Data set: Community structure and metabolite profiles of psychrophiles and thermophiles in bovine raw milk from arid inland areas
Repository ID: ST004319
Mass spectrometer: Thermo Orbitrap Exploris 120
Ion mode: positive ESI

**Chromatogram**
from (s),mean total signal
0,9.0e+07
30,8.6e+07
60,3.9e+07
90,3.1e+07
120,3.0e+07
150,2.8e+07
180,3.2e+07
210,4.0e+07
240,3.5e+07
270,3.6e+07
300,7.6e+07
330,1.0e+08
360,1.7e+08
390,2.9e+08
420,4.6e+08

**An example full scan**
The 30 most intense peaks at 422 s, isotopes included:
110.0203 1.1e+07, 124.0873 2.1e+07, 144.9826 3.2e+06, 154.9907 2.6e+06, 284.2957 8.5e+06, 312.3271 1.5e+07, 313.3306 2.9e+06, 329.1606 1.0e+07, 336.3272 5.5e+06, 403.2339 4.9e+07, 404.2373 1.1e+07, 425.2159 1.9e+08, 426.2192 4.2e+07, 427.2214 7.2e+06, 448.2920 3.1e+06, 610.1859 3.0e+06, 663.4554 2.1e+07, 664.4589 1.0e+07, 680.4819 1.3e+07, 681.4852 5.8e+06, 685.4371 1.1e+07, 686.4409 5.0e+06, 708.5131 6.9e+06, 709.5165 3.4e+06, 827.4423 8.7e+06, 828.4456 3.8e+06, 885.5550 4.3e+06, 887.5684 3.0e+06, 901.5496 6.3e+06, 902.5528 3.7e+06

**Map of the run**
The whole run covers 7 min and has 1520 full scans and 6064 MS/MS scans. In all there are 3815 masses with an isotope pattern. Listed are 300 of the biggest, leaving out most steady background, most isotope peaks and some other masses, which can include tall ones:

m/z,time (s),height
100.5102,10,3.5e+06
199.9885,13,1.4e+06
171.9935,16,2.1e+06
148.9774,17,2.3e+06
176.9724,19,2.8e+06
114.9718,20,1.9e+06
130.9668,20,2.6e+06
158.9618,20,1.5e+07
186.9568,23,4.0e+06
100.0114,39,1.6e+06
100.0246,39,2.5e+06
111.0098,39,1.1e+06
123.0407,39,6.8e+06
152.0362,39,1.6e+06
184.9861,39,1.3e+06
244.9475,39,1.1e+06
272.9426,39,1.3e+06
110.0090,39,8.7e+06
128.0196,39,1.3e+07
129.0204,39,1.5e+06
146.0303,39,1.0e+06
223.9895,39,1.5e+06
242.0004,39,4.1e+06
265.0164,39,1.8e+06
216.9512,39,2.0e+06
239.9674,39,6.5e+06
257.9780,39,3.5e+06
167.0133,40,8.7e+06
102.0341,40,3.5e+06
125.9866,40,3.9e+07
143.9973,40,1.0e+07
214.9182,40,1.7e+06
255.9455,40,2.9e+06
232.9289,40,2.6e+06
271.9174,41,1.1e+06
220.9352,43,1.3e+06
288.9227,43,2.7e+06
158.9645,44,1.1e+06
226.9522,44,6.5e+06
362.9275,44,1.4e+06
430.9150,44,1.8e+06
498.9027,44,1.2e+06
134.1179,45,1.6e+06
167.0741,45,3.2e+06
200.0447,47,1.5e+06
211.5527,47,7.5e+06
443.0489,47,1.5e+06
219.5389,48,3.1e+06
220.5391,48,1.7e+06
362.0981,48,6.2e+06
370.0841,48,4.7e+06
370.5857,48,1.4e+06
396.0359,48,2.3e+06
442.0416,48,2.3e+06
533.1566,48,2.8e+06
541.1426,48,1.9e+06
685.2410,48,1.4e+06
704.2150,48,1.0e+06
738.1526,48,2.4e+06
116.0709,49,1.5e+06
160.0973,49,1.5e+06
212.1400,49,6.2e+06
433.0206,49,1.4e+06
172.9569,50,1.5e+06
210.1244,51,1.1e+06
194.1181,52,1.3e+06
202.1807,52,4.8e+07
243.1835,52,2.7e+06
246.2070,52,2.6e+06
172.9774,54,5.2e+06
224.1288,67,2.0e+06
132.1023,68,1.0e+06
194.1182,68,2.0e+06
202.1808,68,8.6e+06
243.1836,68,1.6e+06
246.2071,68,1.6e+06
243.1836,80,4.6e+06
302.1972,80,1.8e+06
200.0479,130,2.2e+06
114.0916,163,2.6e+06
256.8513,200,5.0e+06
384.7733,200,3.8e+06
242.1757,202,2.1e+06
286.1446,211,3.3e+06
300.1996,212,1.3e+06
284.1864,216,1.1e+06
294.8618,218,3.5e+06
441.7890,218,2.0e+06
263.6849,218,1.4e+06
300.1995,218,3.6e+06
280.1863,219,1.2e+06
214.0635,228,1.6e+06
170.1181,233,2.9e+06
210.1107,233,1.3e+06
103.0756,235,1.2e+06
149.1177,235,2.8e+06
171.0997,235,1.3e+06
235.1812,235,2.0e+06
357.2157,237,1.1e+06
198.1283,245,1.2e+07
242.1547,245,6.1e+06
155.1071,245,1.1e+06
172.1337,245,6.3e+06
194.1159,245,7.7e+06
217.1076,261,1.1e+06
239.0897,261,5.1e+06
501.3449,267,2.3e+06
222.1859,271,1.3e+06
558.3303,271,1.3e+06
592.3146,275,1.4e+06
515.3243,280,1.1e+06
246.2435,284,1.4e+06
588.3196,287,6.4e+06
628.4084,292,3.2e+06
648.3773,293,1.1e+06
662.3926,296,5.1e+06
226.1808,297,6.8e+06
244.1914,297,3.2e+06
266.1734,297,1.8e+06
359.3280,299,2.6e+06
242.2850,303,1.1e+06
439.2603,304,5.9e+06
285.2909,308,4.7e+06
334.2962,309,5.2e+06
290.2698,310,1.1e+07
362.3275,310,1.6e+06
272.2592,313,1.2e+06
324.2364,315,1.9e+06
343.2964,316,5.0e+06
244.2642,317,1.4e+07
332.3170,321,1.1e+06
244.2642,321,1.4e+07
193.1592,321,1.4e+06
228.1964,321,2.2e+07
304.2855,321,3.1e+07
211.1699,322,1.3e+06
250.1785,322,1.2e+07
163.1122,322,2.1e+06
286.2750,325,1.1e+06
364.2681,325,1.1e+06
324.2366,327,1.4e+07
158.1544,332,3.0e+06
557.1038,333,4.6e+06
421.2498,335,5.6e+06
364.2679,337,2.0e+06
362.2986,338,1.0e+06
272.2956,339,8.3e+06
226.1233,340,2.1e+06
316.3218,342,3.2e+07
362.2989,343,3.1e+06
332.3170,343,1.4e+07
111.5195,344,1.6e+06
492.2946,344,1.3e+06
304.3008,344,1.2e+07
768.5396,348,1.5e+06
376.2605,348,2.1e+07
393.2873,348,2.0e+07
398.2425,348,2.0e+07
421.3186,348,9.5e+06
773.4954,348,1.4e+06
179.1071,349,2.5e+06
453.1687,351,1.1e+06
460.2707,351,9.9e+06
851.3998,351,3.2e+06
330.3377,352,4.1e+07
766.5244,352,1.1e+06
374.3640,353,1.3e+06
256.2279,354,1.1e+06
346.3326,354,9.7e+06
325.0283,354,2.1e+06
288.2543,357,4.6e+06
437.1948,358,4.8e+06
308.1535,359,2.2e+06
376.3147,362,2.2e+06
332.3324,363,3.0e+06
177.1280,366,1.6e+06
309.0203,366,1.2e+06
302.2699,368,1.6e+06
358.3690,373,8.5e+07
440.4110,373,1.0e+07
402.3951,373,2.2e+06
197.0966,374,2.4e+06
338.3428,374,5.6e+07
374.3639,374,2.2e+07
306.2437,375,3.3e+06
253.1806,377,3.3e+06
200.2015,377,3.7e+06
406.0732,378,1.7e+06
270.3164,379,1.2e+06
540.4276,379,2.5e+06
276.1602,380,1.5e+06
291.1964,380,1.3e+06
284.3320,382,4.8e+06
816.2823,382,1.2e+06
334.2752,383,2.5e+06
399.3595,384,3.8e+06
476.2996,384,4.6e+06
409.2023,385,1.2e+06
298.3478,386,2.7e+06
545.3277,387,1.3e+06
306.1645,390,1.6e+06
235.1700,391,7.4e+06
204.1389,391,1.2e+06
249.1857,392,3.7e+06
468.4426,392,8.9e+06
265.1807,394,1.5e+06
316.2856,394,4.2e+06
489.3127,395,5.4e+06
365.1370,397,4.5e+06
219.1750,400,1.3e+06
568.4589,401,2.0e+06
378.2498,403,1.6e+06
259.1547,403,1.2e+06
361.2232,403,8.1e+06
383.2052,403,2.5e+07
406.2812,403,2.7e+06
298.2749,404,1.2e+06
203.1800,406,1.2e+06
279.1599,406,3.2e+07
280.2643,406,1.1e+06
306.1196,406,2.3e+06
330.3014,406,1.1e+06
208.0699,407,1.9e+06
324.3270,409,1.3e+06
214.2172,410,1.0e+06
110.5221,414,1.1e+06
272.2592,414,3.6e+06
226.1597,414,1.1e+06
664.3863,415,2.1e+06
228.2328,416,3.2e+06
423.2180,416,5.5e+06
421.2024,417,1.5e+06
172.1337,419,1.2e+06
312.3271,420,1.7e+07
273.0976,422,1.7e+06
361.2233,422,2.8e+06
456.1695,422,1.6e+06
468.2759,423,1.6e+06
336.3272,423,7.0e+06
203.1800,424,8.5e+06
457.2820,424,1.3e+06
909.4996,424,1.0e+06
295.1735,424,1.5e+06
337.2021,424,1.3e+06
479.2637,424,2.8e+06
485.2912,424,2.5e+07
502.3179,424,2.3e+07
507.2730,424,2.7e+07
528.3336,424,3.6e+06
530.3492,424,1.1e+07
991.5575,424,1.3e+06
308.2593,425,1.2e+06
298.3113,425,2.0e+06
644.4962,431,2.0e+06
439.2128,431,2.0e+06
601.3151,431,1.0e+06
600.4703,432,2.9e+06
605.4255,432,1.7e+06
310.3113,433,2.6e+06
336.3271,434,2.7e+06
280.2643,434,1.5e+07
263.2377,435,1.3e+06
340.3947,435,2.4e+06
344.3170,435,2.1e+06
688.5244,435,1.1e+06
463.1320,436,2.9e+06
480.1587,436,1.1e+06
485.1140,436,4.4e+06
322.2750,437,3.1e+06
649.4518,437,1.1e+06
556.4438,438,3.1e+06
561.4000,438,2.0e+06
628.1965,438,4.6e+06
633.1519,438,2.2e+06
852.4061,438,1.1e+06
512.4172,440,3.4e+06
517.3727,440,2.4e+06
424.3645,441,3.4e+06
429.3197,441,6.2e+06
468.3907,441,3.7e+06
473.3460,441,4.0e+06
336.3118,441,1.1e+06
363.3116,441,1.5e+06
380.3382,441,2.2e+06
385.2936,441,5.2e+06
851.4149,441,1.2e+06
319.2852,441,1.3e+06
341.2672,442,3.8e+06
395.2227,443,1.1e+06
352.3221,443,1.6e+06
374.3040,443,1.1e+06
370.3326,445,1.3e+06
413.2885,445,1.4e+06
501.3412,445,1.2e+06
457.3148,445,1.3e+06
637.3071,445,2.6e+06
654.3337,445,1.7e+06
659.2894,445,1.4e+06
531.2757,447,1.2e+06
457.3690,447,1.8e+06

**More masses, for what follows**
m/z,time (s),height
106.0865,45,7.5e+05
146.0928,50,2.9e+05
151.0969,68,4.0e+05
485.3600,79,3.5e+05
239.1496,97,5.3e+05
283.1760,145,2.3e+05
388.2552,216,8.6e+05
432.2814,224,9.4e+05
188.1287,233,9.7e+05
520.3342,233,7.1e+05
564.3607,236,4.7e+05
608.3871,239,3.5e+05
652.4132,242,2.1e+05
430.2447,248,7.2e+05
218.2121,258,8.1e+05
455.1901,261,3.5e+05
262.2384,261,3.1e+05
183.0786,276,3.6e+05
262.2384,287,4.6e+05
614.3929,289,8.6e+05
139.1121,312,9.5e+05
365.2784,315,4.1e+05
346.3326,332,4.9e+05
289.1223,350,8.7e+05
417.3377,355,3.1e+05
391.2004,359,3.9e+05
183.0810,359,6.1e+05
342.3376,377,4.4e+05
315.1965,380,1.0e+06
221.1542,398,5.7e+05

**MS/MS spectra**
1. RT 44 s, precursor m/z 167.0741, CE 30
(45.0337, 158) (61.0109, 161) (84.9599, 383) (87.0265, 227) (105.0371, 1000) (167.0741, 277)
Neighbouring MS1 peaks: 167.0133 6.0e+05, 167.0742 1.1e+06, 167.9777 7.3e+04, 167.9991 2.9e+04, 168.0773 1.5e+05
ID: [M+H]+ of C6H14O3S; best candidate, uncertain: 2-[2-(2-hydroxyethylsulfanyl)ethoxy]ethanol, OCCOCCSCCO.
Peak formulas, by exact mass:
  167.0741 C6H15O3S+ precursor
  105.0371 C4H9OS+ loss of C2H6O2
  87.0265 C4H7S+
  61.0109 C2H5S+
  45.0337 C2H5O+
Structure candidates for C6H14O3S [M+H]+, most likely first:
  2-[2-(2-hydroxyethylsulfanyl)ethoxy]ethanol, OCCOCCSCCO 0.68
  none of these 0.32

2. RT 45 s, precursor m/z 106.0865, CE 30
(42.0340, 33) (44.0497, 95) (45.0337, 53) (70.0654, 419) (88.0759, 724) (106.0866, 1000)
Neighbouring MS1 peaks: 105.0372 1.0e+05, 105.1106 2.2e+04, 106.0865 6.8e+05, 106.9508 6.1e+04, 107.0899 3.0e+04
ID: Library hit: Diethanolamine; C4H11NO2; [M+H]+; OCCNCCO. A positional isomer or stereoisomer could give the same spectrum.
Peak formulas, by exact mass:
  106.0866 C4H12NO2+ precursor
  88.0759 C4H10NO+ loss of H2O
  70.0654 C4H8N+ loss of 2 H2O
  45.0337 C2H5O+ loss of C2H7NO
  44.0497 C2H6N+ loss of C2H6O2
  42.0340 C2H4N+

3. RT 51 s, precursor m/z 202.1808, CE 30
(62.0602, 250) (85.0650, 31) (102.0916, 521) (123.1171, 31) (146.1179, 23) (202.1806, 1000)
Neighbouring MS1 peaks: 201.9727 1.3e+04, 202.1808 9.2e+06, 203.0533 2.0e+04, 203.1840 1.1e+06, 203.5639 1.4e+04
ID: [M+H]+ of C11H23NO2, probably 4-Hydroxy-1-(2-hydroxyethyl)-2,2,6,6-tetramethylpiperidine, CC1(C)CC(O)CC(C)(C)N1CCO. Class: Piperidines.
Peak formulas, by exact mass:
  202.1806 C11H24NO2+ precursor
  146.1179 C7H16NO2+ loss of C4H8
  123.1171 C9H15+
  102.0916 C5H12NO+
  85.0650 C5H9O+
  62.0602 C2H8NO+
Structure candidates for C11H23NO2 [M+H]+, most likely first:
  4-Hydroxy-1-(2-hydroxyethyl)-2,2,6,6-tetramethylpiperidine, CC1(C)CC(O)CC(C)(C)N1CCO 0.78
  1-(2-hydroxyethyl)-2,2,5,6-tetramethylpiperidin-4-ol, CC1C(O)CC(C)(C)N(CCO)C1C 0.04
  1-(2-hydroxyethyl)-2,2,5,5-tetramethylpiperidin-4-ol, CC1(C)CN(CCO)C(C)(C)CC1O 0.04
  none of these 0.14

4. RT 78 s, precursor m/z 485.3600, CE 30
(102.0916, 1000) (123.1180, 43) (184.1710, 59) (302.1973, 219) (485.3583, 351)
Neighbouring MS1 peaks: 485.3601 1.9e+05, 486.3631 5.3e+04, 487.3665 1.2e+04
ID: [M+H]+ of C26H48N2O6, probably CC1(C)CC(OC(=O)CCC(=O)OC2CC(C)(C)N(CCO)C(C)(C)C2)CC(C)(C)N1CCO. Class: Piperidines.
Peak formulas, by exact mass:
  485.3583 C26H49N2O6+ precursor
  302.1973 C15H28NO5+ from *OC(=O)CCC(=O)OC1CC(C)(C)N(CCO)C(C)(C)C1
  184.1710 C11H22NO+ from *C1CC(C)(C)N(CCO)C(C)(C)C1
  123.1180 C9H15+
  102.0916 C5H12NO+
Structure candidates for C26H48N2O6 [M+H]+, most likely first:
  CC1(C)CC(OC(=O)CCC(=O)OC2CC(C)(C)N(CCO)C(C)(C)C2)CC(C)(C)N1CCO 0.72
  CCON1C(C)(C)CC(OC(=O)CCC(=O)OC2CC(C)(C)N(OCC)C(C)(C)C2)CC1(C)C 0.04
  none of these 0.24

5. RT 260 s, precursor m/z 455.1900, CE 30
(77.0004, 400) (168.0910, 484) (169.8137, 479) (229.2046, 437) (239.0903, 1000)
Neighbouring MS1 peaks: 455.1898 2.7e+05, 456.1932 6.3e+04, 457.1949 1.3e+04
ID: [2M+Na]+ of C10H16O5; best candidate, uncertain: Lactone G (AA-DEG), O=C1CCCCC(=O)OCCOCCO1. This ion alone may not settle the call.
Peak formulas, by exact mass:
  239.0903 C10H16NaO5+
  77.0004 C3H2NaO+

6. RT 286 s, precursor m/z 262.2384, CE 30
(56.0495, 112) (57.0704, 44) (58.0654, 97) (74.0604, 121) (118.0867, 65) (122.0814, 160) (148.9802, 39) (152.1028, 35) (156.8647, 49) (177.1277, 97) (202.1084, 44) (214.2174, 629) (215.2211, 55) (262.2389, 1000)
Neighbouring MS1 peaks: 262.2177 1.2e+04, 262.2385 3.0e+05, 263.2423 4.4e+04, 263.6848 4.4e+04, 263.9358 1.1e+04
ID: [M+H]+ of C14H31NO3; a weak lead is N,N-bis(2-hydroxyethyl)decan-1-amine oxide, CCCCCCCCCC[N+]([O-])(CCO)CCO or something close to it.
Peak formulas, by exact mass:
  262.2389 C14H32NO3+ precursor
  214.2174 C13H28NO+ loss of CH4O2
  122.0814 C4H12NO3+
  118.0867 C5H12NO2+
  74.0604 C3H8NO+
  58.0654 C3H8N+
  57.0704 C4H9+
  56.0495 C3H6N+

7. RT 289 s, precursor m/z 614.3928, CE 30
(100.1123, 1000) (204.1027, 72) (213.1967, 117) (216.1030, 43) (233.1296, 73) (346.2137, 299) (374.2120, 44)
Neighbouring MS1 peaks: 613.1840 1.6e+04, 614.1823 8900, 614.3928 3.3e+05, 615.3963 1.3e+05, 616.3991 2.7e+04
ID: [M+H]+ of C33H51N5O6; a weak lead is CCC(C)C1NC(=O)C2C(CCN2C(=O)C(NC(=O)C(CC(C)C)NC)C(C)CC)Oc2ccc(OC)c(c2)C=CNC1=O or something close to it.
Peak formulas, by exact mass:
  346.2137 C19H28N3O3+
  233.1296 C13H17N2O2+
  216.1030 C13H14NO2+
  213.1967 C12H25N2O+
  204.1027 C12H14NO2+
  100.1123 C6H14N+

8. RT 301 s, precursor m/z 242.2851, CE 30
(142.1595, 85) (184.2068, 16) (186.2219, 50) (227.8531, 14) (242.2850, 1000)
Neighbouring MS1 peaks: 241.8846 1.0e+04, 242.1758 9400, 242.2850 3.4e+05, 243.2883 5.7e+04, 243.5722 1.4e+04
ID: [M]+ of C16H36N: Tetrabutylammonium, CCCC[N+](CCCC)(CCCC)CCCC. Class: Organonitrogen compounds.
Peak formulas, by exact mass:
  242.2850 C16H36N+ precursor
  186.2219 C12H28N+ loss of C4H8
  184.2068 C12H26N+ loss of C4H10
  142.1595 C9H20N+
Structure candidates for C16H36N [M]+, most likely first:
  Tetrabutylammonium, CCCC[N+](CCCC)(CCCC)CCCC 0.95
  none of these 0.05

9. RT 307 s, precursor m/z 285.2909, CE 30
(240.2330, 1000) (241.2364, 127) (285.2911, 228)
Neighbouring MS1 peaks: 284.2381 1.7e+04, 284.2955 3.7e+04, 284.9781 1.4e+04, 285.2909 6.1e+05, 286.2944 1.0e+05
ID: [M+H]+ of C17H36N2O; probably N-[3-(Dimethylamino)propyl]dodecanamide, CCCCCCCCCCCC(=O)NCCCN(C)C or a near isomer. Class: Fatty Acyls.
Peak formulas, by exact mass:
  285.2911 C17H37N2O+ precursor
  240.2330 C15H30NO+ loss of C2H7N

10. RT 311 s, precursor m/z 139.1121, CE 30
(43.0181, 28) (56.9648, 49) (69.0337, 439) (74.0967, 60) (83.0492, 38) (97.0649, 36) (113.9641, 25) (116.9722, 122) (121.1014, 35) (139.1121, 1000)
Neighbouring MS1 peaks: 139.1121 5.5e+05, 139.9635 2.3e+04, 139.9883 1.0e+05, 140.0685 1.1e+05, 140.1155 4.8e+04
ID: [M+H]+ of C9H14O, probably Isophorone, CC1=CC(=O)CC(C)(C)C1.
Peak formulas, by exact mass:
  139.1121 C9H15O+ precursor
  121.1014 C9H13+ loss of H2O
  97.0649 C6H9O+ loss of C3H6
  83.0492 C5H7O+ loss of C4H8
  69.0337 C4H5O+ loss of C5H10
  43.0181 C2H3O+ loss of C7H12
Structure candidates for C9H14O [M+H]+, most likely first:
  Isophorone, CC1=CC(=O)CC(C)(C)C1 0.72
  3,4,5-trimethylcyclohex-2-en-1-one, CC1=CC(=O)CC(C)C1C 0.06
  4-ethyl-3,4-dimethylcyclopent-2-en-1-one, CCC1(C)CC(=O)C=C1C 0.06
  3,6-dimethylcyclohept-2-en-1-one, CC1=CC(=O)CC(C)CC1 0.04
  none of these 0.12

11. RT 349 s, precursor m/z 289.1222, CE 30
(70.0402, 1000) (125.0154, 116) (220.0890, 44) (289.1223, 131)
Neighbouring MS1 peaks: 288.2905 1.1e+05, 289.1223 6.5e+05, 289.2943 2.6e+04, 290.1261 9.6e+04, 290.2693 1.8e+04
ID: [M+H]+ of C15H17ClN4: Myclobutanil, CCCCC(C#N)(Cn1cncn1)c1ccc(Cl)cc1. Class: Benzene and substituted derivatives.
Peak formulas, by exact mass:
  289.1223 C15H18ClN4+ precursor
  220.0890 C13H15ClN+ from *CC(C#N)(CCCC)c1ccc(Cl)cc1
  125.0154 C7H6Cl+ chlorobenzyl
Structure candidates for C15H17ClN4 [M+H]+, most likely first:
  Myclobutanil, CCCCC(C#N)(Cn1cncn1)c1ccc(Cl)cc1 1.00
  none of these 0.00

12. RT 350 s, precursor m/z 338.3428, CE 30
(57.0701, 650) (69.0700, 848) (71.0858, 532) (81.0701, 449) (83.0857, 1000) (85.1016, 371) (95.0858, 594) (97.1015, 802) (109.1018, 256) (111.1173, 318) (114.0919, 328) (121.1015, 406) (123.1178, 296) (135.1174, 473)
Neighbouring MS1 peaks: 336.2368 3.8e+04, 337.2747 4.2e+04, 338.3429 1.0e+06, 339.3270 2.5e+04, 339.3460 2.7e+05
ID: C22H43NO, seen as [M+H]+: FA 22:1 amide.
Peak formulas, by exact mass:
  135.1174 C10H15+
  123.1178 C9H15+
  121.1015 C9H13+
  114.0919 C6H12NO+
  111.1173 C8H15+
  109.1018 C8H13+
  97.1015 C7H13+
  95.0858 C7H11+
  85.1016 C6H13+
  83.0857 C6H11+
  81.0701 C6H9+
  71.0858 C5H11+
  69.0700 C5H9+
  57.0701 C4H9+

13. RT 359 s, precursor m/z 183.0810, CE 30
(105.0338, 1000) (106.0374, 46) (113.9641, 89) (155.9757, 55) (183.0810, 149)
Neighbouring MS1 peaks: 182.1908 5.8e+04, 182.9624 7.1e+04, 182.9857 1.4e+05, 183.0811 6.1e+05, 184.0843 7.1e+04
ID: [M+H]+ of C13H10O: Benzophenone, O=C(c1ccccc1)c1ccccc1. Class: Benzene and substituted derivatives.
Peak formulas, by exact mass:
  183.0810 C13H11O+ precursor
  105.0338 C7H5O+ benzoyl
Structure candidates for C13H10O [M+H]+, most likely first:
  Benzophenone, O=C(c1ccccc1)c1ccccc1 0.94
  none of these 0.06

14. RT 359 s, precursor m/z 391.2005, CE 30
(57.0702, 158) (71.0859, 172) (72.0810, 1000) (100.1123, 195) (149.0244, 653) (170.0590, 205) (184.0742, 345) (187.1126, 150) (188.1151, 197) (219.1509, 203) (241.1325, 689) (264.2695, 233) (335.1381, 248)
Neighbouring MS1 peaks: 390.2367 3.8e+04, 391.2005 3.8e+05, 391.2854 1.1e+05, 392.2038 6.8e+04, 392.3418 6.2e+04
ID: Tentative: Methoxyfenozide (C22H28N2O3, [M+Na]+), COc1cccc(C(=O)NN(C(=O)c2cc(C)cc(C)c2)C(C)(C)C)c1C, or a close isomer.
Peak formulas, by exact mass:
  335.1381 C18H20N2NaO3+ loss of C4H8
  241.1325 C13H18N2NaO+
  170.0590 C9H9NNaO+
  149.0244 C8H5O3+
  72.0810 C4H10N+
  57.0702 C4H9+

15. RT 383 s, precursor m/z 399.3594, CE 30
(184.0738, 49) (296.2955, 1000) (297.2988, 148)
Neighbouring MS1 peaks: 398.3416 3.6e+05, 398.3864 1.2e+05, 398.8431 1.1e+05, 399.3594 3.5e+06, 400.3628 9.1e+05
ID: [M+H]+ of C23H46N2O3; probably pendecamaine, CCCCCCCCCCCCCCCC(=O)NCCC[N+](C)(C)CC(=O)[O-] or a near isomer.
Peak formulas, by exact mass:
  296.2955 C19H38NO+

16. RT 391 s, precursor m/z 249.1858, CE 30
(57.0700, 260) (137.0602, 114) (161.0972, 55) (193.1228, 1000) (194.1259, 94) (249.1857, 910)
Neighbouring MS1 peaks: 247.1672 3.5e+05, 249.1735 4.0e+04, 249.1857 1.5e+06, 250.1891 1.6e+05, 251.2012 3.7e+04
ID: [M+H]+ of C16H24O2, probably 3',5'-Bis(tert-butyl)-4'-hydroxyacetophenone, CC(=O)c1cc(C(C)(C)C)c(O)c(C(C)(C)C)c1.
Peak formulas, by exact mass:
  249.1857 C16H25O2+ precursor
  193.1228 C12H17O2+ from *c1cc(C(C)=O)cc(C(C)(C)C)c1O
  161.0972 C11H13O+ loss of C5H12O
  137.0602 C8H9O2+
  57.0700 C4H9+ from *C(C)(C)C
Structure candidates for C16H24O2 [M+H]+, most likely first:
  3',5'-Bis(tert-butyl)-4'-hydroxyacetophenone, CC(=O)c1cc(C(C)(C)C)c(O)c(C(C)(C)C)c1 0.75
  1-(3,5-ditert-butyl-2-hydroxyphenyl)ethanone, CC(=O)c1cc(C(C)(C)C)cc(C(C)(C)C)c1O 0.03
  7-tert-butyl-2,2,8-trimethyl-3,4-dihydrochromen-6-ol, Cc1c2c(cc(O)c1C(C)(C)C)CCC(C)(C)O2 0.03
  none of these 0.19

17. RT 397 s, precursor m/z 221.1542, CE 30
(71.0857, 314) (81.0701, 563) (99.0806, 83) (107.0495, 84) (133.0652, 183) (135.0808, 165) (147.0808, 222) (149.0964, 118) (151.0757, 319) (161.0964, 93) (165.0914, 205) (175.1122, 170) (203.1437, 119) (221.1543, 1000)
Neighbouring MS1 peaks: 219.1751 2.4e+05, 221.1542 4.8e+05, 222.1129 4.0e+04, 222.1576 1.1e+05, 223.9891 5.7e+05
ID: [M+H]+ of C14H20O2, probably 1-(4-ethoxyphenyl)-4-methylpentan-1-one, CCOc1ccc(C(=O)CCC(C)C)cc1. Class: Organooxygen compounds.
Peak formulas, by exact mass:
  221.1543 C14H21O2+ precursor
  203.1437 C14H19O+ loss of H2O
  175.1122 C12H15O+ loss of C2H6O
  165.0914 C10H13O2+ from *CC(=O)c1ccc(OCC)cc1
  161.0964 C11H13O+ loss of C3H8O
  151.0757 C9H11O2+ from *C(=O)c1ccc(OCC)cc1
  149.0964 C10H13O+ loss of C4H8O
  147.0808 C10H11O+ loss of C4H10O
  135.0808 C9H11O+ loss of C5H10O
  133.0652 C9H9O+ loss of C5H12O
  107.0495 C7H7O+
  99.0806 C6H11O+ from *C(=O)CCC(C)C
  81.0701 C6H9+
  71.0857 C5H11+ from *CCC(C)C
Structure candidates for C14H20O2 [M+H]+, most likely first:
  1-(4-ethoxyphenyl)-4-methylpentan-1-one, CCOc1ccc(C(=O)CCC(C)C)cc1 0.72
  none of these 0.28

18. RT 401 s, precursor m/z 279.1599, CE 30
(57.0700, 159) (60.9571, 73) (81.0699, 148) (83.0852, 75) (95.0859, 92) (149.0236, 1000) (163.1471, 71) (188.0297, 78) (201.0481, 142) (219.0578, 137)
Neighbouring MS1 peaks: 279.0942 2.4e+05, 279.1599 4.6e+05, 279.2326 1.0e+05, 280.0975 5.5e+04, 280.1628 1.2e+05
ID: [M+H]+ of C16H22O4; probably Dibutyl phthalate, CCCCOC(=O)c1ccccc1C(=O)OCCCC or a near isomer.
Peak formulas, by exact mass:
  149.0236 C8H5O3+
  95.0859 C7H11+
  83.0852 C6H11+
  81.0699 C6H9+
  57.0700 C4H9+

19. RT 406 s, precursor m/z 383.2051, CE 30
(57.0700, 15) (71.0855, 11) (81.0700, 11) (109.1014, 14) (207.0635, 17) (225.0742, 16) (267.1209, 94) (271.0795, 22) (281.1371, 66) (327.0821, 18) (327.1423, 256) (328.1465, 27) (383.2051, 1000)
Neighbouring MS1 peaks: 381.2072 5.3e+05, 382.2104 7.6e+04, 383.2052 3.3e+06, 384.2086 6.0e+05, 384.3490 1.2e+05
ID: [M+Na]+ of C18H32O7, probably Tributyl citrate, CCCCOC(=O)CC(O)(CC(=O)OCCCC)C(=O)OCCCC. Class: Carboxylic acids and derivatives.
Peak formulas, by exact mass:
  383.2051 C18H32NaO7+ precursor
  327.1423 C14H24NaO7+ loss of C4H8
  281.1371 C13H22NaO5+
  271.0795 C10H16NaO7+
  267.1209 C12H20NaO5+
  225.0742 C9H14NaO5+
  207.0635 C9H12NaO4+
  109.1014 C8H13+
  81.0700 C6H9+
  71.0855 C5H11+
  57.0700 C4H9+ from *CCCC
Structure candidates for C18H32O7 [M+Na]+, most likely first:
  Tributyl citrate, CCCCOC(=O)CC(O)(CC(=O)OCCCC)C(=O)OCCCC 0.87
  tris(2-methylpropyl) 2-hydroxypropane-1,2,3-tricarboxylate, CC(C)COC(=O)CC(O)(CC(=O)OCC(C)C)C(=O)OCC(C)C 0.06
  none of these 0.07

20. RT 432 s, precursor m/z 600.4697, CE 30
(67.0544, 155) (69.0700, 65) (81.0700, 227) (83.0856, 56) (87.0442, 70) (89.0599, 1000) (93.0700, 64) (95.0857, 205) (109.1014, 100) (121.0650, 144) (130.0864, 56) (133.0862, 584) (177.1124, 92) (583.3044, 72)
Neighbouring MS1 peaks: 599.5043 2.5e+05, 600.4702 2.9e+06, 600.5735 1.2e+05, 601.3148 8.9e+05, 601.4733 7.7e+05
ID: [M+NH4]+ of C30H62O10; a weak lead is Polidocanol, CCCCCCCCCCCCOCCOCCOCCOCCOCCOCCOCCOCCOCCO or something close to it.
Peak formulas, by exact mass:
  177.1124 C8H17O4+
  133.0862 C6H13O3+
  121.0650 C8H9O+
  109.1014 C8H13+
  95.0857 C7H11+
  93.0700 C7H9+
  89.0599 C4H9O2+
  87.0442 C4H7O2+
  83.0856 C6H11+
  81.0700 C6H9+
  69.0700 C5H9+
  67.0544 C5H7+

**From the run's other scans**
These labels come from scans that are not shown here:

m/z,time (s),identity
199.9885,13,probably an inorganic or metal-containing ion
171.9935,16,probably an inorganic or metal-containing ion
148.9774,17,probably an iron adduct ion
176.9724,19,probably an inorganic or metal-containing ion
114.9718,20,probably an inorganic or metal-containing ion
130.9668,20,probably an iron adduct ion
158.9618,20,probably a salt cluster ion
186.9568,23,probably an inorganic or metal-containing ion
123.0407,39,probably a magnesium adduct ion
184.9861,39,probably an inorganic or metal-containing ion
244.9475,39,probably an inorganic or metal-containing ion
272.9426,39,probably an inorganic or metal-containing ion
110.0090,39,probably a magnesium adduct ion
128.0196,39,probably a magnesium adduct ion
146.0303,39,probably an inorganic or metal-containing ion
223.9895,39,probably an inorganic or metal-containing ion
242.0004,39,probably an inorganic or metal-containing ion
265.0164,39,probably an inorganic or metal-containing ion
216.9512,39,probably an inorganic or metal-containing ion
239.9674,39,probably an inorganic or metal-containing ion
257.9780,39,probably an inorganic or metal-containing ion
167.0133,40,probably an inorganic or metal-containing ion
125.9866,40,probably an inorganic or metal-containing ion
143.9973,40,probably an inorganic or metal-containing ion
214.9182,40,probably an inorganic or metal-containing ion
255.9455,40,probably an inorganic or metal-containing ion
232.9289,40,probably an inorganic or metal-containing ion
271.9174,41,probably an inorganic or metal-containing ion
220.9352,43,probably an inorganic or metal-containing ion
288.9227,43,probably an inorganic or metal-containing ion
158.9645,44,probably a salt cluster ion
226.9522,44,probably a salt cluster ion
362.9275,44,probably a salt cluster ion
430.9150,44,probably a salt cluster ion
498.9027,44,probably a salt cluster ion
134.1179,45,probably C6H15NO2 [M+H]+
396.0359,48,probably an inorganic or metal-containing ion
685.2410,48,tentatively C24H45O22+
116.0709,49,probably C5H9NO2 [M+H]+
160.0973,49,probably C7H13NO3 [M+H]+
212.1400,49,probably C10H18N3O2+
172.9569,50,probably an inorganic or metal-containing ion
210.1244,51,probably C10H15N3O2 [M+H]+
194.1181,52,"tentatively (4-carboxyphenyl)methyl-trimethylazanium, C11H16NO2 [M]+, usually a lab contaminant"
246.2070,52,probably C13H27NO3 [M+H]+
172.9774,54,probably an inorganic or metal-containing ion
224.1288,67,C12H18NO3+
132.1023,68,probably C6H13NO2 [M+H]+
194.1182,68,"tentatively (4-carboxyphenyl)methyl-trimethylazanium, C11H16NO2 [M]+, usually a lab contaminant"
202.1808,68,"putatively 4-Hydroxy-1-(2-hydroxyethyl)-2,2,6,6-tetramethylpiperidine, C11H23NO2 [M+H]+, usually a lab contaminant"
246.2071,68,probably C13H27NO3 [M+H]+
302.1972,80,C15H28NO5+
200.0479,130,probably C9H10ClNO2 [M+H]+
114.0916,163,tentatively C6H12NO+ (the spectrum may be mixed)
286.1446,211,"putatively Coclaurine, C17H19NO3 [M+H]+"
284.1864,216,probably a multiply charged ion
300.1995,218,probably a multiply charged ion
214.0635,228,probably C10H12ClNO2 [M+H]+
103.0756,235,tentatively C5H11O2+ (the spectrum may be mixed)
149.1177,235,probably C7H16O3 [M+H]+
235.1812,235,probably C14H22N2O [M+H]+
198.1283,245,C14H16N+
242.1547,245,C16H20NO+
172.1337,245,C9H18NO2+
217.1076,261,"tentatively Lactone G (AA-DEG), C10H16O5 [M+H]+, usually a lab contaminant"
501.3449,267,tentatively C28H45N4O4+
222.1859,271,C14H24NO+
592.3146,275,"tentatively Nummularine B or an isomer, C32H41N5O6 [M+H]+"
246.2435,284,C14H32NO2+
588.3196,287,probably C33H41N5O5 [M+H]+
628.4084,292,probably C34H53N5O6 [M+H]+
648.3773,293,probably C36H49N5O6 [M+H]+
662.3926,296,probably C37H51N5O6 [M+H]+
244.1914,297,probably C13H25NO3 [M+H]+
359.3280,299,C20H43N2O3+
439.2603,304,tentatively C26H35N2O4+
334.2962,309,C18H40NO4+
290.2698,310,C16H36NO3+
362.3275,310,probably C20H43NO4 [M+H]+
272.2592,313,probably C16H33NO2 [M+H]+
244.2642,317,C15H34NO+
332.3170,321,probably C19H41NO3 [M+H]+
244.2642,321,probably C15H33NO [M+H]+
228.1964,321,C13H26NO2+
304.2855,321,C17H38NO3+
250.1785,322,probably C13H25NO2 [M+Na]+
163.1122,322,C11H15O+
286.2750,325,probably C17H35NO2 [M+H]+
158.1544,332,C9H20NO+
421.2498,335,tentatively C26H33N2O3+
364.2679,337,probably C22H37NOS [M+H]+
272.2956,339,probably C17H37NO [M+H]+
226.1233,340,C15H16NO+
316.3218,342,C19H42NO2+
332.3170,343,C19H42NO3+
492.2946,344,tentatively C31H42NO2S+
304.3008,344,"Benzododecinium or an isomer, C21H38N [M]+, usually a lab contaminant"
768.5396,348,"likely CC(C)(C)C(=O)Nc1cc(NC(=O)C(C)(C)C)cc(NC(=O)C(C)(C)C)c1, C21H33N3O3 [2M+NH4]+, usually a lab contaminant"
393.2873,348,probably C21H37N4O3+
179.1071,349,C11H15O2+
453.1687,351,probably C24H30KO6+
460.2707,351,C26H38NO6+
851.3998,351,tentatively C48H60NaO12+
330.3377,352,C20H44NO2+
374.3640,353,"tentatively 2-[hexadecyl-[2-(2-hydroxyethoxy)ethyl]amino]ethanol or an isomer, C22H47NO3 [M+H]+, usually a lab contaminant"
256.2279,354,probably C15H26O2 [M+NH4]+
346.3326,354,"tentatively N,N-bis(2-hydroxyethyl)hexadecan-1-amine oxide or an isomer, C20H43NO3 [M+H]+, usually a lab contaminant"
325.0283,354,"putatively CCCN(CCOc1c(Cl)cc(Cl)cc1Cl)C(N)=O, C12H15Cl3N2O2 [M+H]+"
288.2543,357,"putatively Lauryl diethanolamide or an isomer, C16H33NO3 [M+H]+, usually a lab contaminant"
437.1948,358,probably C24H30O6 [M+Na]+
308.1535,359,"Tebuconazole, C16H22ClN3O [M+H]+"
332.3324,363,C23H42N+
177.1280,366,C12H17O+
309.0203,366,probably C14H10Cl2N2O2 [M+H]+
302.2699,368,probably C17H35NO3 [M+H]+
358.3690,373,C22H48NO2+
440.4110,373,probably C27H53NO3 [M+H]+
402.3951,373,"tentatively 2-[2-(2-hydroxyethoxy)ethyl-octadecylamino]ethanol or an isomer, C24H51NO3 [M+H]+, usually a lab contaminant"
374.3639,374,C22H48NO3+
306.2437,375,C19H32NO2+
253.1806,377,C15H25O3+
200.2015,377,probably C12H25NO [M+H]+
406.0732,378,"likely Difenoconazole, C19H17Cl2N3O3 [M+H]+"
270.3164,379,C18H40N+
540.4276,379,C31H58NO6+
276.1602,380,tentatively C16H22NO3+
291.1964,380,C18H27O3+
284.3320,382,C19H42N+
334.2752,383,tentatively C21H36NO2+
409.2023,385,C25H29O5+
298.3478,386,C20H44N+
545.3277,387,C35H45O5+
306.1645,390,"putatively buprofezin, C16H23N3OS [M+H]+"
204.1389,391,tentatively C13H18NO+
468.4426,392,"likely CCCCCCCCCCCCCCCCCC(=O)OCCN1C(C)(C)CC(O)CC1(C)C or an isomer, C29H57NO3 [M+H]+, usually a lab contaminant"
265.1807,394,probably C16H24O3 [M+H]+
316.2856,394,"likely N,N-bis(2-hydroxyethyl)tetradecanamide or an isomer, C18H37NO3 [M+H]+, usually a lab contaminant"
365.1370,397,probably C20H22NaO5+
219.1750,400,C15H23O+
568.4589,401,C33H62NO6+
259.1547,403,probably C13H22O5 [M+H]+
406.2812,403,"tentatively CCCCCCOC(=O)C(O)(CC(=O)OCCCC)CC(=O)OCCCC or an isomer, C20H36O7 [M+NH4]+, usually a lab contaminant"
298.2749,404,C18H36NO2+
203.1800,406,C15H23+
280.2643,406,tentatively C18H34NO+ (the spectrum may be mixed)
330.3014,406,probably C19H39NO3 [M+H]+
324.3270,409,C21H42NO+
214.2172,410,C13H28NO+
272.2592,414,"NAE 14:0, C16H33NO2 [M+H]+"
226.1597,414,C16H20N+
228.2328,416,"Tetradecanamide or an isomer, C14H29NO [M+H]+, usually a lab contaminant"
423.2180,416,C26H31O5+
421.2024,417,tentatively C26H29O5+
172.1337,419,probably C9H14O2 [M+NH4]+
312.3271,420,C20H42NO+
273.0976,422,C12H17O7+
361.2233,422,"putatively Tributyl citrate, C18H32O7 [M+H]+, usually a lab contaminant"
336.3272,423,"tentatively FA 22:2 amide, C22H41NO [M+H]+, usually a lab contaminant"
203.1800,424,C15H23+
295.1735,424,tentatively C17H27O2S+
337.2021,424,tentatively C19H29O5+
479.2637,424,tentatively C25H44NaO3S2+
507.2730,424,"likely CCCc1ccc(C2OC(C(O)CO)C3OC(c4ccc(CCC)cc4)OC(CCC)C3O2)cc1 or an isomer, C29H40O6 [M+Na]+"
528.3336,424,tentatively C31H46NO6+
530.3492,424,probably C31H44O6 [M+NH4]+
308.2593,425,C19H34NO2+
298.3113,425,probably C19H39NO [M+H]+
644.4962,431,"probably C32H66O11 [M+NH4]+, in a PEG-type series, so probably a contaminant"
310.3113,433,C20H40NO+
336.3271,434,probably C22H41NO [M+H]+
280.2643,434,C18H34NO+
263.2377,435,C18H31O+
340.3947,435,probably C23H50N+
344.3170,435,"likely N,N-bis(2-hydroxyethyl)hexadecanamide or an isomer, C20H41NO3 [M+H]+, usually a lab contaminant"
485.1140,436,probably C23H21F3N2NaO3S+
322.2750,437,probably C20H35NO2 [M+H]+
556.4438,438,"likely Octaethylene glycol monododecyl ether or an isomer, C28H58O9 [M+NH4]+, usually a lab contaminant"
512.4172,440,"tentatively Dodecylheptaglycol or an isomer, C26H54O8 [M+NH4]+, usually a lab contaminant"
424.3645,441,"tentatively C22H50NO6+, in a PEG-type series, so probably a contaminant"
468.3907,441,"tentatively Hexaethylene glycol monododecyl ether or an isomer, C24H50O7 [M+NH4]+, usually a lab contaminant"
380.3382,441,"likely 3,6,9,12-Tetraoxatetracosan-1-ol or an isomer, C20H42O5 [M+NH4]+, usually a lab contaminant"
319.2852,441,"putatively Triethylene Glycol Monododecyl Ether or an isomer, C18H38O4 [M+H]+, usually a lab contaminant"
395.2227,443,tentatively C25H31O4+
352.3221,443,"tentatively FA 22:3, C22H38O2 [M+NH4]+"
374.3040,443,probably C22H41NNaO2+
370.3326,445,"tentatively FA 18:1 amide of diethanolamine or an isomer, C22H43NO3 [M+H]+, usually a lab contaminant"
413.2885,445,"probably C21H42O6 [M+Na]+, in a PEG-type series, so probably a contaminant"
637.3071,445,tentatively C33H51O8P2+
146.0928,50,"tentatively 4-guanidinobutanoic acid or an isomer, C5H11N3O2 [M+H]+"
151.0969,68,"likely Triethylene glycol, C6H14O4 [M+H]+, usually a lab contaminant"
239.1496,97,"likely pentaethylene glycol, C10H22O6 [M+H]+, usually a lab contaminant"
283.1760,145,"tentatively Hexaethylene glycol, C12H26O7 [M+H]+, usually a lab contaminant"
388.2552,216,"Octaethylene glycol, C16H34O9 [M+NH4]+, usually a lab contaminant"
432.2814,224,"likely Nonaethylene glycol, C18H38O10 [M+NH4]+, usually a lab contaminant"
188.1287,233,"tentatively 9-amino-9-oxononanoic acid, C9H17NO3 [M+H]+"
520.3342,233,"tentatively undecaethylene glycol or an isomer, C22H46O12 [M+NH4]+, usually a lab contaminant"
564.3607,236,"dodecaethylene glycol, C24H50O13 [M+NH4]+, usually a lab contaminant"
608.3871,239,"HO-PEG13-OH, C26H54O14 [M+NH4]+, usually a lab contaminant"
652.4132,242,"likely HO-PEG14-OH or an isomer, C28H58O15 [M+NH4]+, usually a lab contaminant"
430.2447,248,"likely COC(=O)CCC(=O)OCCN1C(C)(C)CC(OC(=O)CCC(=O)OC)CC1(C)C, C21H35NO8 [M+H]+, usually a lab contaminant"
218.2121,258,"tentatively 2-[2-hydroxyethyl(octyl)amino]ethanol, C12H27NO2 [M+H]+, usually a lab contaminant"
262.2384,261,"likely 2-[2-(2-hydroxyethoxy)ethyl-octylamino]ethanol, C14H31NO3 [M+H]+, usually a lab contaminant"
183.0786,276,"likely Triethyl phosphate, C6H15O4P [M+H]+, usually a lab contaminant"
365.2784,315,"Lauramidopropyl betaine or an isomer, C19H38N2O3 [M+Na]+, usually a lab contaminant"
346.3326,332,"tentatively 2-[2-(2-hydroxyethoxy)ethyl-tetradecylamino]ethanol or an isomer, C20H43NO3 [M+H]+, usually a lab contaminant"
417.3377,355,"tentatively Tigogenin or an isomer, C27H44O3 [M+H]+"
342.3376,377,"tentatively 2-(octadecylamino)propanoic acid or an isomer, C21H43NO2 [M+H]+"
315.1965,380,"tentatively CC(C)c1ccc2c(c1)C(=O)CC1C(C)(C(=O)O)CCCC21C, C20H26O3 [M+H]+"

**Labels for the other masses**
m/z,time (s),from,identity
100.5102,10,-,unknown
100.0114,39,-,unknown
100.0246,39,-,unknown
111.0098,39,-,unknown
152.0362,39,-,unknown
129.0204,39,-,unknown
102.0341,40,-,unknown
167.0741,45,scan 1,"tentatively 2-[2-(2-hydroxyethylsulfanyl)ethoxy]ethanol, C6H14O3S [M+H]+, usually a lab contaminant"
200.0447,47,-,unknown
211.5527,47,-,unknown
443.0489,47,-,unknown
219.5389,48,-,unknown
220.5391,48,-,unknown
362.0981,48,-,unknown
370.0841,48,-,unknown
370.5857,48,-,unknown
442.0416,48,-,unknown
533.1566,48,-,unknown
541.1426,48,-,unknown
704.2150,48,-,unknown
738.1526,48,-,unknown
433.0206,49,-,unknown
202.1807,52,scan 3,"likely 4-Hydroxy-1-(2-hydroxyethyl)-2,2,6,6-tetramethylpiperidine, C11H23NO2 [M+H]+, usually a lab contaminant"
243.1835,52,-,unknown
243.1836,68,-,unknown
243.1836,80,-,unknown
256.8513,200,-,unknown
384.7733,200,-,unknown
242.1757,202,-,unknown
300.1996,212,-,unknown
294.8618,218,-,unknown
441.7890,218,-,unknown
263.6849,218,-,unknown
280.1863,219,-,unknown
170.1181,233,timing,probably [M+H-H2O]+ of the molecule that gives 188.1287 (tentatively 9-amino-9-oxononanoic acid)
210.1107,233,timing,probably [M+Na]+ of the molecule that gives 188.1287 (tentatively 9-amino-9-oxononanoic acid)
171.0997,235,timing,probably [M+Na]+ of the molecule that gives 149.1177 (C7H16O3)
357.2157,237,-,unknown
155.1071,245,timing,probably [M+H-NH3]+ of the molecule that gives 172.1337 (C9H17NO2)
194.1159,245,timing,probably [M+Na]+ of the molecule that gives 172.1337 (C9H17NO2)
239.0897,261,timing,"probably [M+Na]+ of the molecule that gives 217.1076 (tentatively Lactone G (AA-DEG)), usually a lab contaminant"
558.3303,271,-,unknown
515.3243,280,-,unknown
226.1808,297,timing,probably [M+H-H2O]+ of the molecule that gives 244.1914 (C13H25NO3)
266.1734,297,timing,probably [M+Na]+ of the molecule that gives 244.1914 (C13H25NO3)
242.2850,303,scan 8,"Tetrabutylammonium, C16H36N [M]+, usually a lab contaminant"
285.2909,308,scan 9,"likely N-[3-(Dimethylamino)propyl]dodecanamide or an isomer, C17H36N2O [M+H]+, usually a lab contaminant"
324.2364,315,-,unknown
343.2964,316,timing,"probably [M+H]+ of the molecule that gives 365.2784 (Lauramidopropyl betaine or an isomer), usually a lab contaminant"
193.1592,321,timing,probably [M+H-H2O]+ of the molecule that gives 228.1964 (C13H22O2)
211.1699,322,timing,probably [M+H]+ of the molecule that gives 228.1964 (C13H22O2)
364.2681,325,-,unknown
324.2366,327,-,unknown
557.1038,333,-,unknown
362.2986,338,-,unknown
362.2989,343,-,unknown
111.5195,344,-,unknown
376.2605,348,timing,"probably [M+H]+ of the molecule that gives 768.5396 (C21H33N3O3), usually a lab contaminant"
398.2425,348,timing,probably [M+Na]+ of the molecule that gives 393.2873 (C21H33N3O3)
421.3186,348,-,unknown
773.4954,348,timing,"probably [2M+Na]+ of the molecule that gives 768.5396 (C21H33N3O3), usually a lab contaminant"
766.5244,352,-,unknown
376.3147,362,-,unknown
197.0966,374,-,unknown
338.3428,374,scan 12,"putatively FA 22:1 amide, C22H43NO [M+H]+, usually a lab contaminant"
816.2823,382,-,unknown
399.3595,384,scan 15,"likely pendecamaine or an isomer, C23H46N2O3 [M+H]+, usually a lab contaminant"
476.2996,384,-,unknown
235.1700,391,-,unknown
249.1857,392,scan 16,"likely 3',5'-Bis(tert-butyl)-4'-hydroxyacetophenone, C16H24O2 [M+H]+, usually a lab contaminant"
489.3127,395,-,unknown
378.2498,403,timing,"probably [M+NH4]+ of the molecule that gives 383.2052 (likely Tributyl citrate), usually a lab contaminant"
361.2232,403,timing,"probably [M+H]+ of the molecule that gives 383.2052 (likely Tributyl citrate), usually a lab contaminant"
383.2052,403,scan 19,"likely Tributyl citrate, C18H32O7 [M+Na]+, usually a lab contaminant"
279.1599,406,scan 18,"likely Dibutyl phthalate or an isomer, C16H22O4 [M+H]+, usually a lab contaminant"
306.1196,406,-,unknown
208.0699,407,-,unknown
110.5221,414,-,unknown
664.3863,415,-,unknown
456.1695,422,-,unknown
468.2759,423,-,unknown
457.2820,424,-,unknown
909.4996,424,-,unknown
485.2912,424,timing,probably [M+H]+ of the molecule that gives 507.2730 (C29H40O6)
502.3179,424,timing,probably [M+NH4]+ of the molecule that gives 507.2730 (C29H40O6)
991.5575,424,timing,probably [2M+Na]+ of the molecule that gives 507.2730 (C29H40O6)
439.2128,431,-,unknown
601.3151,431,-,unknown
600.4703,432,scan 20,"tentatively Polidocanol or an isomer, C30H62O10 [M+NH4]+, usually a lab contaminant"
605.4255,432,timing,"probably [M+Na]+ of the molecule that gives 600.4703 (tentatively Polidocanol or an isomer), usually a lab contaminant"
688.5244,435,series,"likely an ethoxylated polymer, one of a series with steps of C2H4O"
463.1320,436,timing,probably [M+H]+ of the molecule that gives 485.1140 (C23H21F3N2O3S)
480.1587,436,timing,probably [M+NH4]+ of the molecule that gives 485.1140 (C23H21F3N2O3S)
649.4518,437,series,"likely an ethoxylated polymer, one of a series with steps of C2H4O"
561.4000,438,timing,"probably [M+Na]+ of the molecule that gives 556.4438 (likely Octaethylene glycol monododecyl ether or an isomer), usually a lab contaminant"
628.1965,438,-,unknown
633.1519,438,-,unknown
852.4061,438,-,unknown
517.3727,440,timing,"probably [M+Na]+ of the molecule that gives 512.4172 (tentatively Dodecylheptaglycol or an isomer), usually a lab contaminant"
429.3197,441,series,"likely an ethoxylated polymer, one of a series with steps of C2H4O"
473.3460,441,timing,"probably [M+Na]+ of the molecule that gives 468.3907 (tentatively Hexaethylene glycol monododecyl ether or an isomer), usually a lab contaminant"
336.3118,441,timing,"probably [M+NH4]+ of the molecule that gives 319.2852 (putatively Triethylene Glycol Monododecyl Ether or an isomer), usually a lab contaminant"
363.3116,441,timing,"probably [M+H]+ of the molecule that gives 380.3382 (likely 3,6,9,12-Tetraoxatetracosan-1-ol or an isomer), usually a lab contaminant"
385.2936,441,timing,"probably [M+Na]+ of the molecule that gives 380.3382 (likely 3,6,9,12-Tetraoxatetracosan-1-ol or an isomer), usually a lab contaminant"
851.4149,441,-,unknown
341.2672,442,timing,"probably [M+Na]+ of the molecule that gives 319.2852 (putatively Triethylene Glycol Monododecyl Ether or an isomer), usually a lab contaminant"
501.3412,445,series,"likely an ethoxylated polymer, one of a series with steps of C2H4O"
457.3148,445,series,"likely an ethoxylated polymer, one of a series with steps of C2H4O"
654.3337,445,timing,probably [M+NH4]+ of the molecule that gives 637.3071 (tentatively C33H50O8P2)
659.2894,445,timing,probably [M+Na]+ of the molecule that gives 637.3071 (tentatively C33H50O8P2)
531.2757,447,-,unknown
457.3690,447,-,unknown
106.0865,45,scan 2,"putatively Diethanolamine, C4H11NO2 [M+H]+, usually a lab contaminant"
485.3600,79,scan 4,"likely CC1(C)CC(OC(=O)CCC(=O)OC2CC(C)(C)N(CCO)C(C)(C)C2)CC(C)(C)N1CCO, C26H48N2O6 [M+H]+, usually a lab contaminant"
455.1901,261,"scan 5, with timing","probably [2M+Na]+ of the molecule that gives 217.1076 (tentatively Lactone G (AA-DEG)), usually a lab contaminant"
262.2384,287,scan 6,"tentatively N,N-bis(2-hydroxyethyl)decan-1-amine oxide or an isomer, C14H31NO3 [M+H]+, usually a lab contaminant"
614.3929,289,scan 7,"tentatively CCC(C)C1NC(=O)C2C(CCN2C(=O)C(NC(=O)C(CC(C)C)NC)C(C)CC)Oc2ccc(OC)c(c2)C=CNC1=O or an isomer, C33H51N5O6 [M+H]+"
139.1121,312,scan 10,"likely Isophorone, C9H14O [M+H]+"
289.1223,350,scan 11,"Myclobutanil, C15H17ClN4 [M+H]+"
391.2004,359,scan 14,"tentatively Methoxyfenozide or an isomer, C22H28N2O3 [M+Na]+"
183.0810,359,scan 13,"Benzophenone, C13H10O [M+H]+, usually a lab contaminant"
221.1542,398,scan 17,"likely 1-(4-ethoxyphenyl)-4-methylpentan-1-one, C14H20O2 [M+H]+"

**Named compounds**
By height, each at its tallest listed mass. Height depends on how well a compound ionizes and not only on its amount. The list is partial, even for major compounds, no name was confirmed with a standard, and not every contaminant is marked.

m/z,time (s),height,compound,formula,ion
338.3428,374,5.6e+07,"putatively FA 22:1 amide, usually a lab contaminant",C22H43NO,[M+H]+
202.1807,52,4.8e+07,"likely 4-Hydroxy-1-(2-hydroxyethyl)-2,2,6,6-tetramethylpiperidine, usually a lab contaminant",C11H23NO2,[M+H]+
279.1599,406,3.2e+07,"likely Dibutyl phthalate or an isomer, usually a lab contaminant",C16H22O4,[M+H]+
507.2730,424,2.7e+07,likely CCCc1ccc(C2OC(C(O)CO)C3OC(c4ccc(CCC)cc4)OC(CCC)C3O2)cc1 or an isomer,C29H40O6,[M+Na]+
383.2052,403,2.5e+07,"likely Tributyl citrate, usually a lab contaminant",C18H32O7,[M+Na]+
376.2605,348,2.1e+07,"likely CC(C)(C)C(=O)Nc1cc(NC(=O)C(C)(C)C)cc(NC(=O)C(C)(C)C)c1, usually a lab contaminant",C21H33N3O3,probably [M+H]+
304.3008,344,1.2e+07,"Benzododecinium or an isomer, usually a lab contaminant",C21H38N,[M]+
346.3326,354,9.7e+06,"tentatively N,N-bis(2-hydroxyethyl)hexadecan-1-amine oxide or an isomer, usually a lab contaminant",C20H43NO3,[M+H]+
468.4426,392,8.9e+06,"likely CCCCCCCCCCCCCCCCCC(=O)OCCN1C(C)(C)CC(O)CC1(C)C or an isomer, usually a lab contaminant",C29H57NO3,[M+H]+
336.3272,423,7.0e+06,"tentatively FA 22:2 amide, usually a lab contaminant",C22H41NO,[M+H]+
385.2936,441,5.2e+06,"likely 3,6,9,12-Tetraoxatetracosan-1-ol or an isomer, usually a lab contaminant",C20H42O5,probably [M+Na]+
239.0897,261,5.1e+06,"tentatively Lactone G (AA-DEG), usually a lab contaminant",C10H16O5,probably [M+Na]+
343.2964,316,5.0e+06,"Lauramidopropyl betaine or an isomer, usually a lab contaminant",C19H38N2O3,probably [M+H]+
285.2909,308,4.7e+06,"likely N-[3-(Dimethylamino)propyl]dodecanamide or an isomer, usually a lab contaminant",C17H36N2O,[M+H]+
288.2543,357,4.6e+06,"putatively Lauryl diethanolamide or an isomer, usually a lab contaminant",C16H33NO3,[M+H]+
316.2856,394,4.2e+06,"likely N,N-bis(2-hydroxyethyl)tetradecanamide or an isomer, usually a lab contaminant",C18H37NO3,[M+H]+
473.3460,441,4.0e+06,"tentatively Hexaethylene glycol monododecyl ether or an isomer, usually a lab contaminant",C24H50O7,probably [M+Na]+
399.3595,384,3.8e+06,"likely pendecamaine or an isomer, usually a lab contaminant",C23H46N2O3,[M+H]+
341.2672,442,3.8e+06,"putatively Triethylene Glycol Monododecyl Ether or an isomer, usually a lab contaminant",C18H38O4,probably [M+Na]+
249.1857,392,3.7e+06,"likely 3',5'-Bis(tert-butyl)-4'-hydroxyacetophenone, usually a lab contaminant",C16H24O2,[M+H]+
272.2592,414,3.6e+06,NAE 14:0,C16H33NO2,[M+H]+
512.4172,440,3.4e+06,"tentatively Dodecylheptaglycol or an isomer, usually a lab contaminant",C26H54O8,[M+NH4]+
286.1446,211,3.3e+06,putatively Coclaurine,C17H19NO3,[M+H]+
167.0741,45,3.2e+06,"tentatively 2-[2-(2-hydroxyethylsulfanyl)ethoxy]ethanol, usually a lab contaminant",C6H14O3S,[M+H]+
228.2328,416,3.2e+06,"Tetradecanamide or an isomer, usually a lab contaminant",C14H29NO,[M+H]+
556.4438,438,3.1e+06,"likely Octaethylene glycol monododecyl ether or an isomer, usually a lab contaminant",C28H58O9,[M+NH4]+
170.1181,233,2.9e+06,tentatively 9-amino-9-oxononanoic acid,C9H17NO3,probably [M+H-H2O]+
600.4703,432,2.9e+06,"tentatively Polidocanol or an isomer, usually a lab contaminant",C30H62O10,[M+NH4]+
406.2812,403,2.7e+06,"tentatively CCCCCCOC(=O)C(O)(CC(=O)OCCCC)CC(=O)OCCCC or an isomer, usually a lab contaminant",C20H36O7,[M+NH4]+
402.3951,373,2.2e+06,"tentatively 2-[2-(2-hydroxyethoxy)ethyl-octadecylamino]ethanol or an isomer, usually a lab contaminant",C24H51NO3,[M+H]+
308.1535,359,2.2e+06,Tebuconazole,C16H22ClN3O,[M+H]+
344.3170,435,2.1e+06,"likely N,N-bis(2-hydroxyethyl)hexadecanamide or an isomer, usually a lab contaminant",C20H41NO3,[M+H]+
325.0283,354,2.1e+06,putatively CCCN(CCOc1c(Cl)cc(Cl)cc1Cl)C(N)=O,C12H15Cl3N2O2,[M+H]+
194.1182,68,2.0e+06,"tentatively (4-carboxyphenyl)methyl-trimethylazanium, usually a lab contaminant",C11H16NO2,[M]+
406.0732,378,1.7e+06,likely Difenoconazole,C19H17Cl2N3O3,[M+H]+
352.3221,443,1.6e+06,tentatively FA 22:3,C22H38O2,[M+NH4]+
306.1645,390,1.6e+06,putatively buprofezin,C16H23N3OS,[M+H]+
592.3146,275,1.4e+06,tentatively Nummularine B or an isomer,C32H41N5O6,[M+H]+
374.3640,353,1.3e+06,"tentatively 2-[hexadecyl-[2-(2-hydroxyethoxy)ethyl]amino]ethanol or an isomer, usually a lab contaminant",C22H47NO3,[M+H]+
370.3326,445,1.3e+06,"tentatively FA 18:1 amide of diethanolamine or an isomer, usually a lab contaminant",C22H43NO3,[M+H]+
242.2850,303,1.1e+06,"Tetrabutylammonium, usually a lab contaminant",C16H36N,[M]+
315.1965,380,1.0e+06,tentatively CC(C)c1ccc2c(c1)C(=O)CC1C(C)(C(=O)O)CCCC21C,C20H26O3,[M+H]+
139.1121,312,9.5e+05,likely Isophorone,C9H14O,[M+H]+
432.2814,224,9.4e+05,"likely Nonaethylene glycol, usually a lab contaminant",C18H38O10,[M+NH4]+
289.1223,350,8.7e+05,Myclobutanil,C15H17ClN4,[M+H]+
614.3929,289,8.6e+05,tentatively CCC(C)C1NC(=O)C2C(CCN2C(=O)C(NC(=O)C(CC(C)C)NC)C(C)CC)Oc2ccc(OC)c(c2)C=CNC1=O or an isomer,C33H51N5O6,[M+H]+
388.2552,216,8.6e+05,"Octaethylene glycol, usually a lab contaminant",C16H34O9,[M+NH4]+
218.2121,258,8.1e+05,"tentatively 2-[2-hydroxyethyl(octyl)amino]ethanol, usually a lab contaminant",C12H27NO2,[M+H]+
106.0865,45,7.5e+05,"putatively Diethanolamine, usually a lab contaminant",C4H11NO2,[M+H]+
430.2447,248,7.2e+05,"likely COC(=O)CCC(=O)OCCN1C(C)(C)CC(OC(=O)CCC(=O)OC)CC1(C)C, usually a lab contaminant",C21H35NO8,[M+H]+
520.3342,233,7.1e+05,"tentatively undecaethylene glycol or an isomer, usually a lab contaminant",C22H46O12,[M+NH4]+
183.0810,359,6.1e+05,"Benzophenone, usually a lab contaminant",C13H10O,[M+H]+
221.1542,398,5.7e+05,likely 1-(4-ethoxyphenyl)-4-methylpentan-1-one,C14H20O2,[M+H]+
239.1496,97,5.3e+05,"likely pentaethylene glycol, usually a lab contaminant",C10H22O6,[M+H]+
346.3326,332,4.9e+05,"tentatively 2-[2-(2-hydroxyethoxy)ethyl-tetradecylamino]ethanol or an isomer, usually a lab contaminant",C20H43NO3,[M+H]+
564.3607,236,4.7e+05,"dodecaethylene glycol, usually a lab contaminant",C24H50O13,[M+NH4]+
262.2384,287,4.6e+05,"tentatively N,N-bis(2-hydroxyethyl)decan-1-amine oxide or an isomer, usually a lab contaminant",C14H31NO3,[M+H]+
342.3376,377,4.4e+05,tentatively 2-(octadecylamino)propanoic acid or an isomer,C21H43NO2,[M+H]+
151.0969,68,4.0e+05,"likely Triethylene glycol, usually a lab contaminant",C6H14O4,[M+H]+
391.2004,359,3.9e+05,tentatively Methoxyfenozide or an isomer,C22H28N2O3,[M+Na]+
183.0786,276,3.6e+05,"likely Triethyl phosphate, usually a lab contaminant",C6H15O4P,[M+H]+
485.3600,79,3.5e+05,"likely CC1(C)CC(OC(=O)CCC(=O)OC2CC(C)(C)N(CCO)C(C)(C)C2)CC(C)(C)N1CCO, usually a lab contaminant",C26H48N2O6,[M+H]+
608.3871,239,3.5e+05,"HO-PEG13-OH, usually a lab contaminant",C26H54O14,[M+NH4]+
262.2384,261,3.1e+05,"likely 2-[2-(2-hydroxyethoxy)ethyl-octylamino]ethanol, usually a lab contaminant",C14H31NO3,[M+H]+
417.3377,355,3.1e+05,tentatively Tigogenin or an isomer,C27H44O3,[M+H]+
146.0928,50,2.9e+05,tentatively 4-guanidinobutanoic acid or an isomer,C5H11N3O2,[M+H]+
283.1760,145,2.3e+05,"tentatively Hexaethylene glycol, usually a lab contaminant",C12H26O7,[M+H]+
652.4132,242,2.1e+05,"likely HO-PEG14-OH or an isomer, usually a lab contaminant",C28H58O15,[M+NH4]+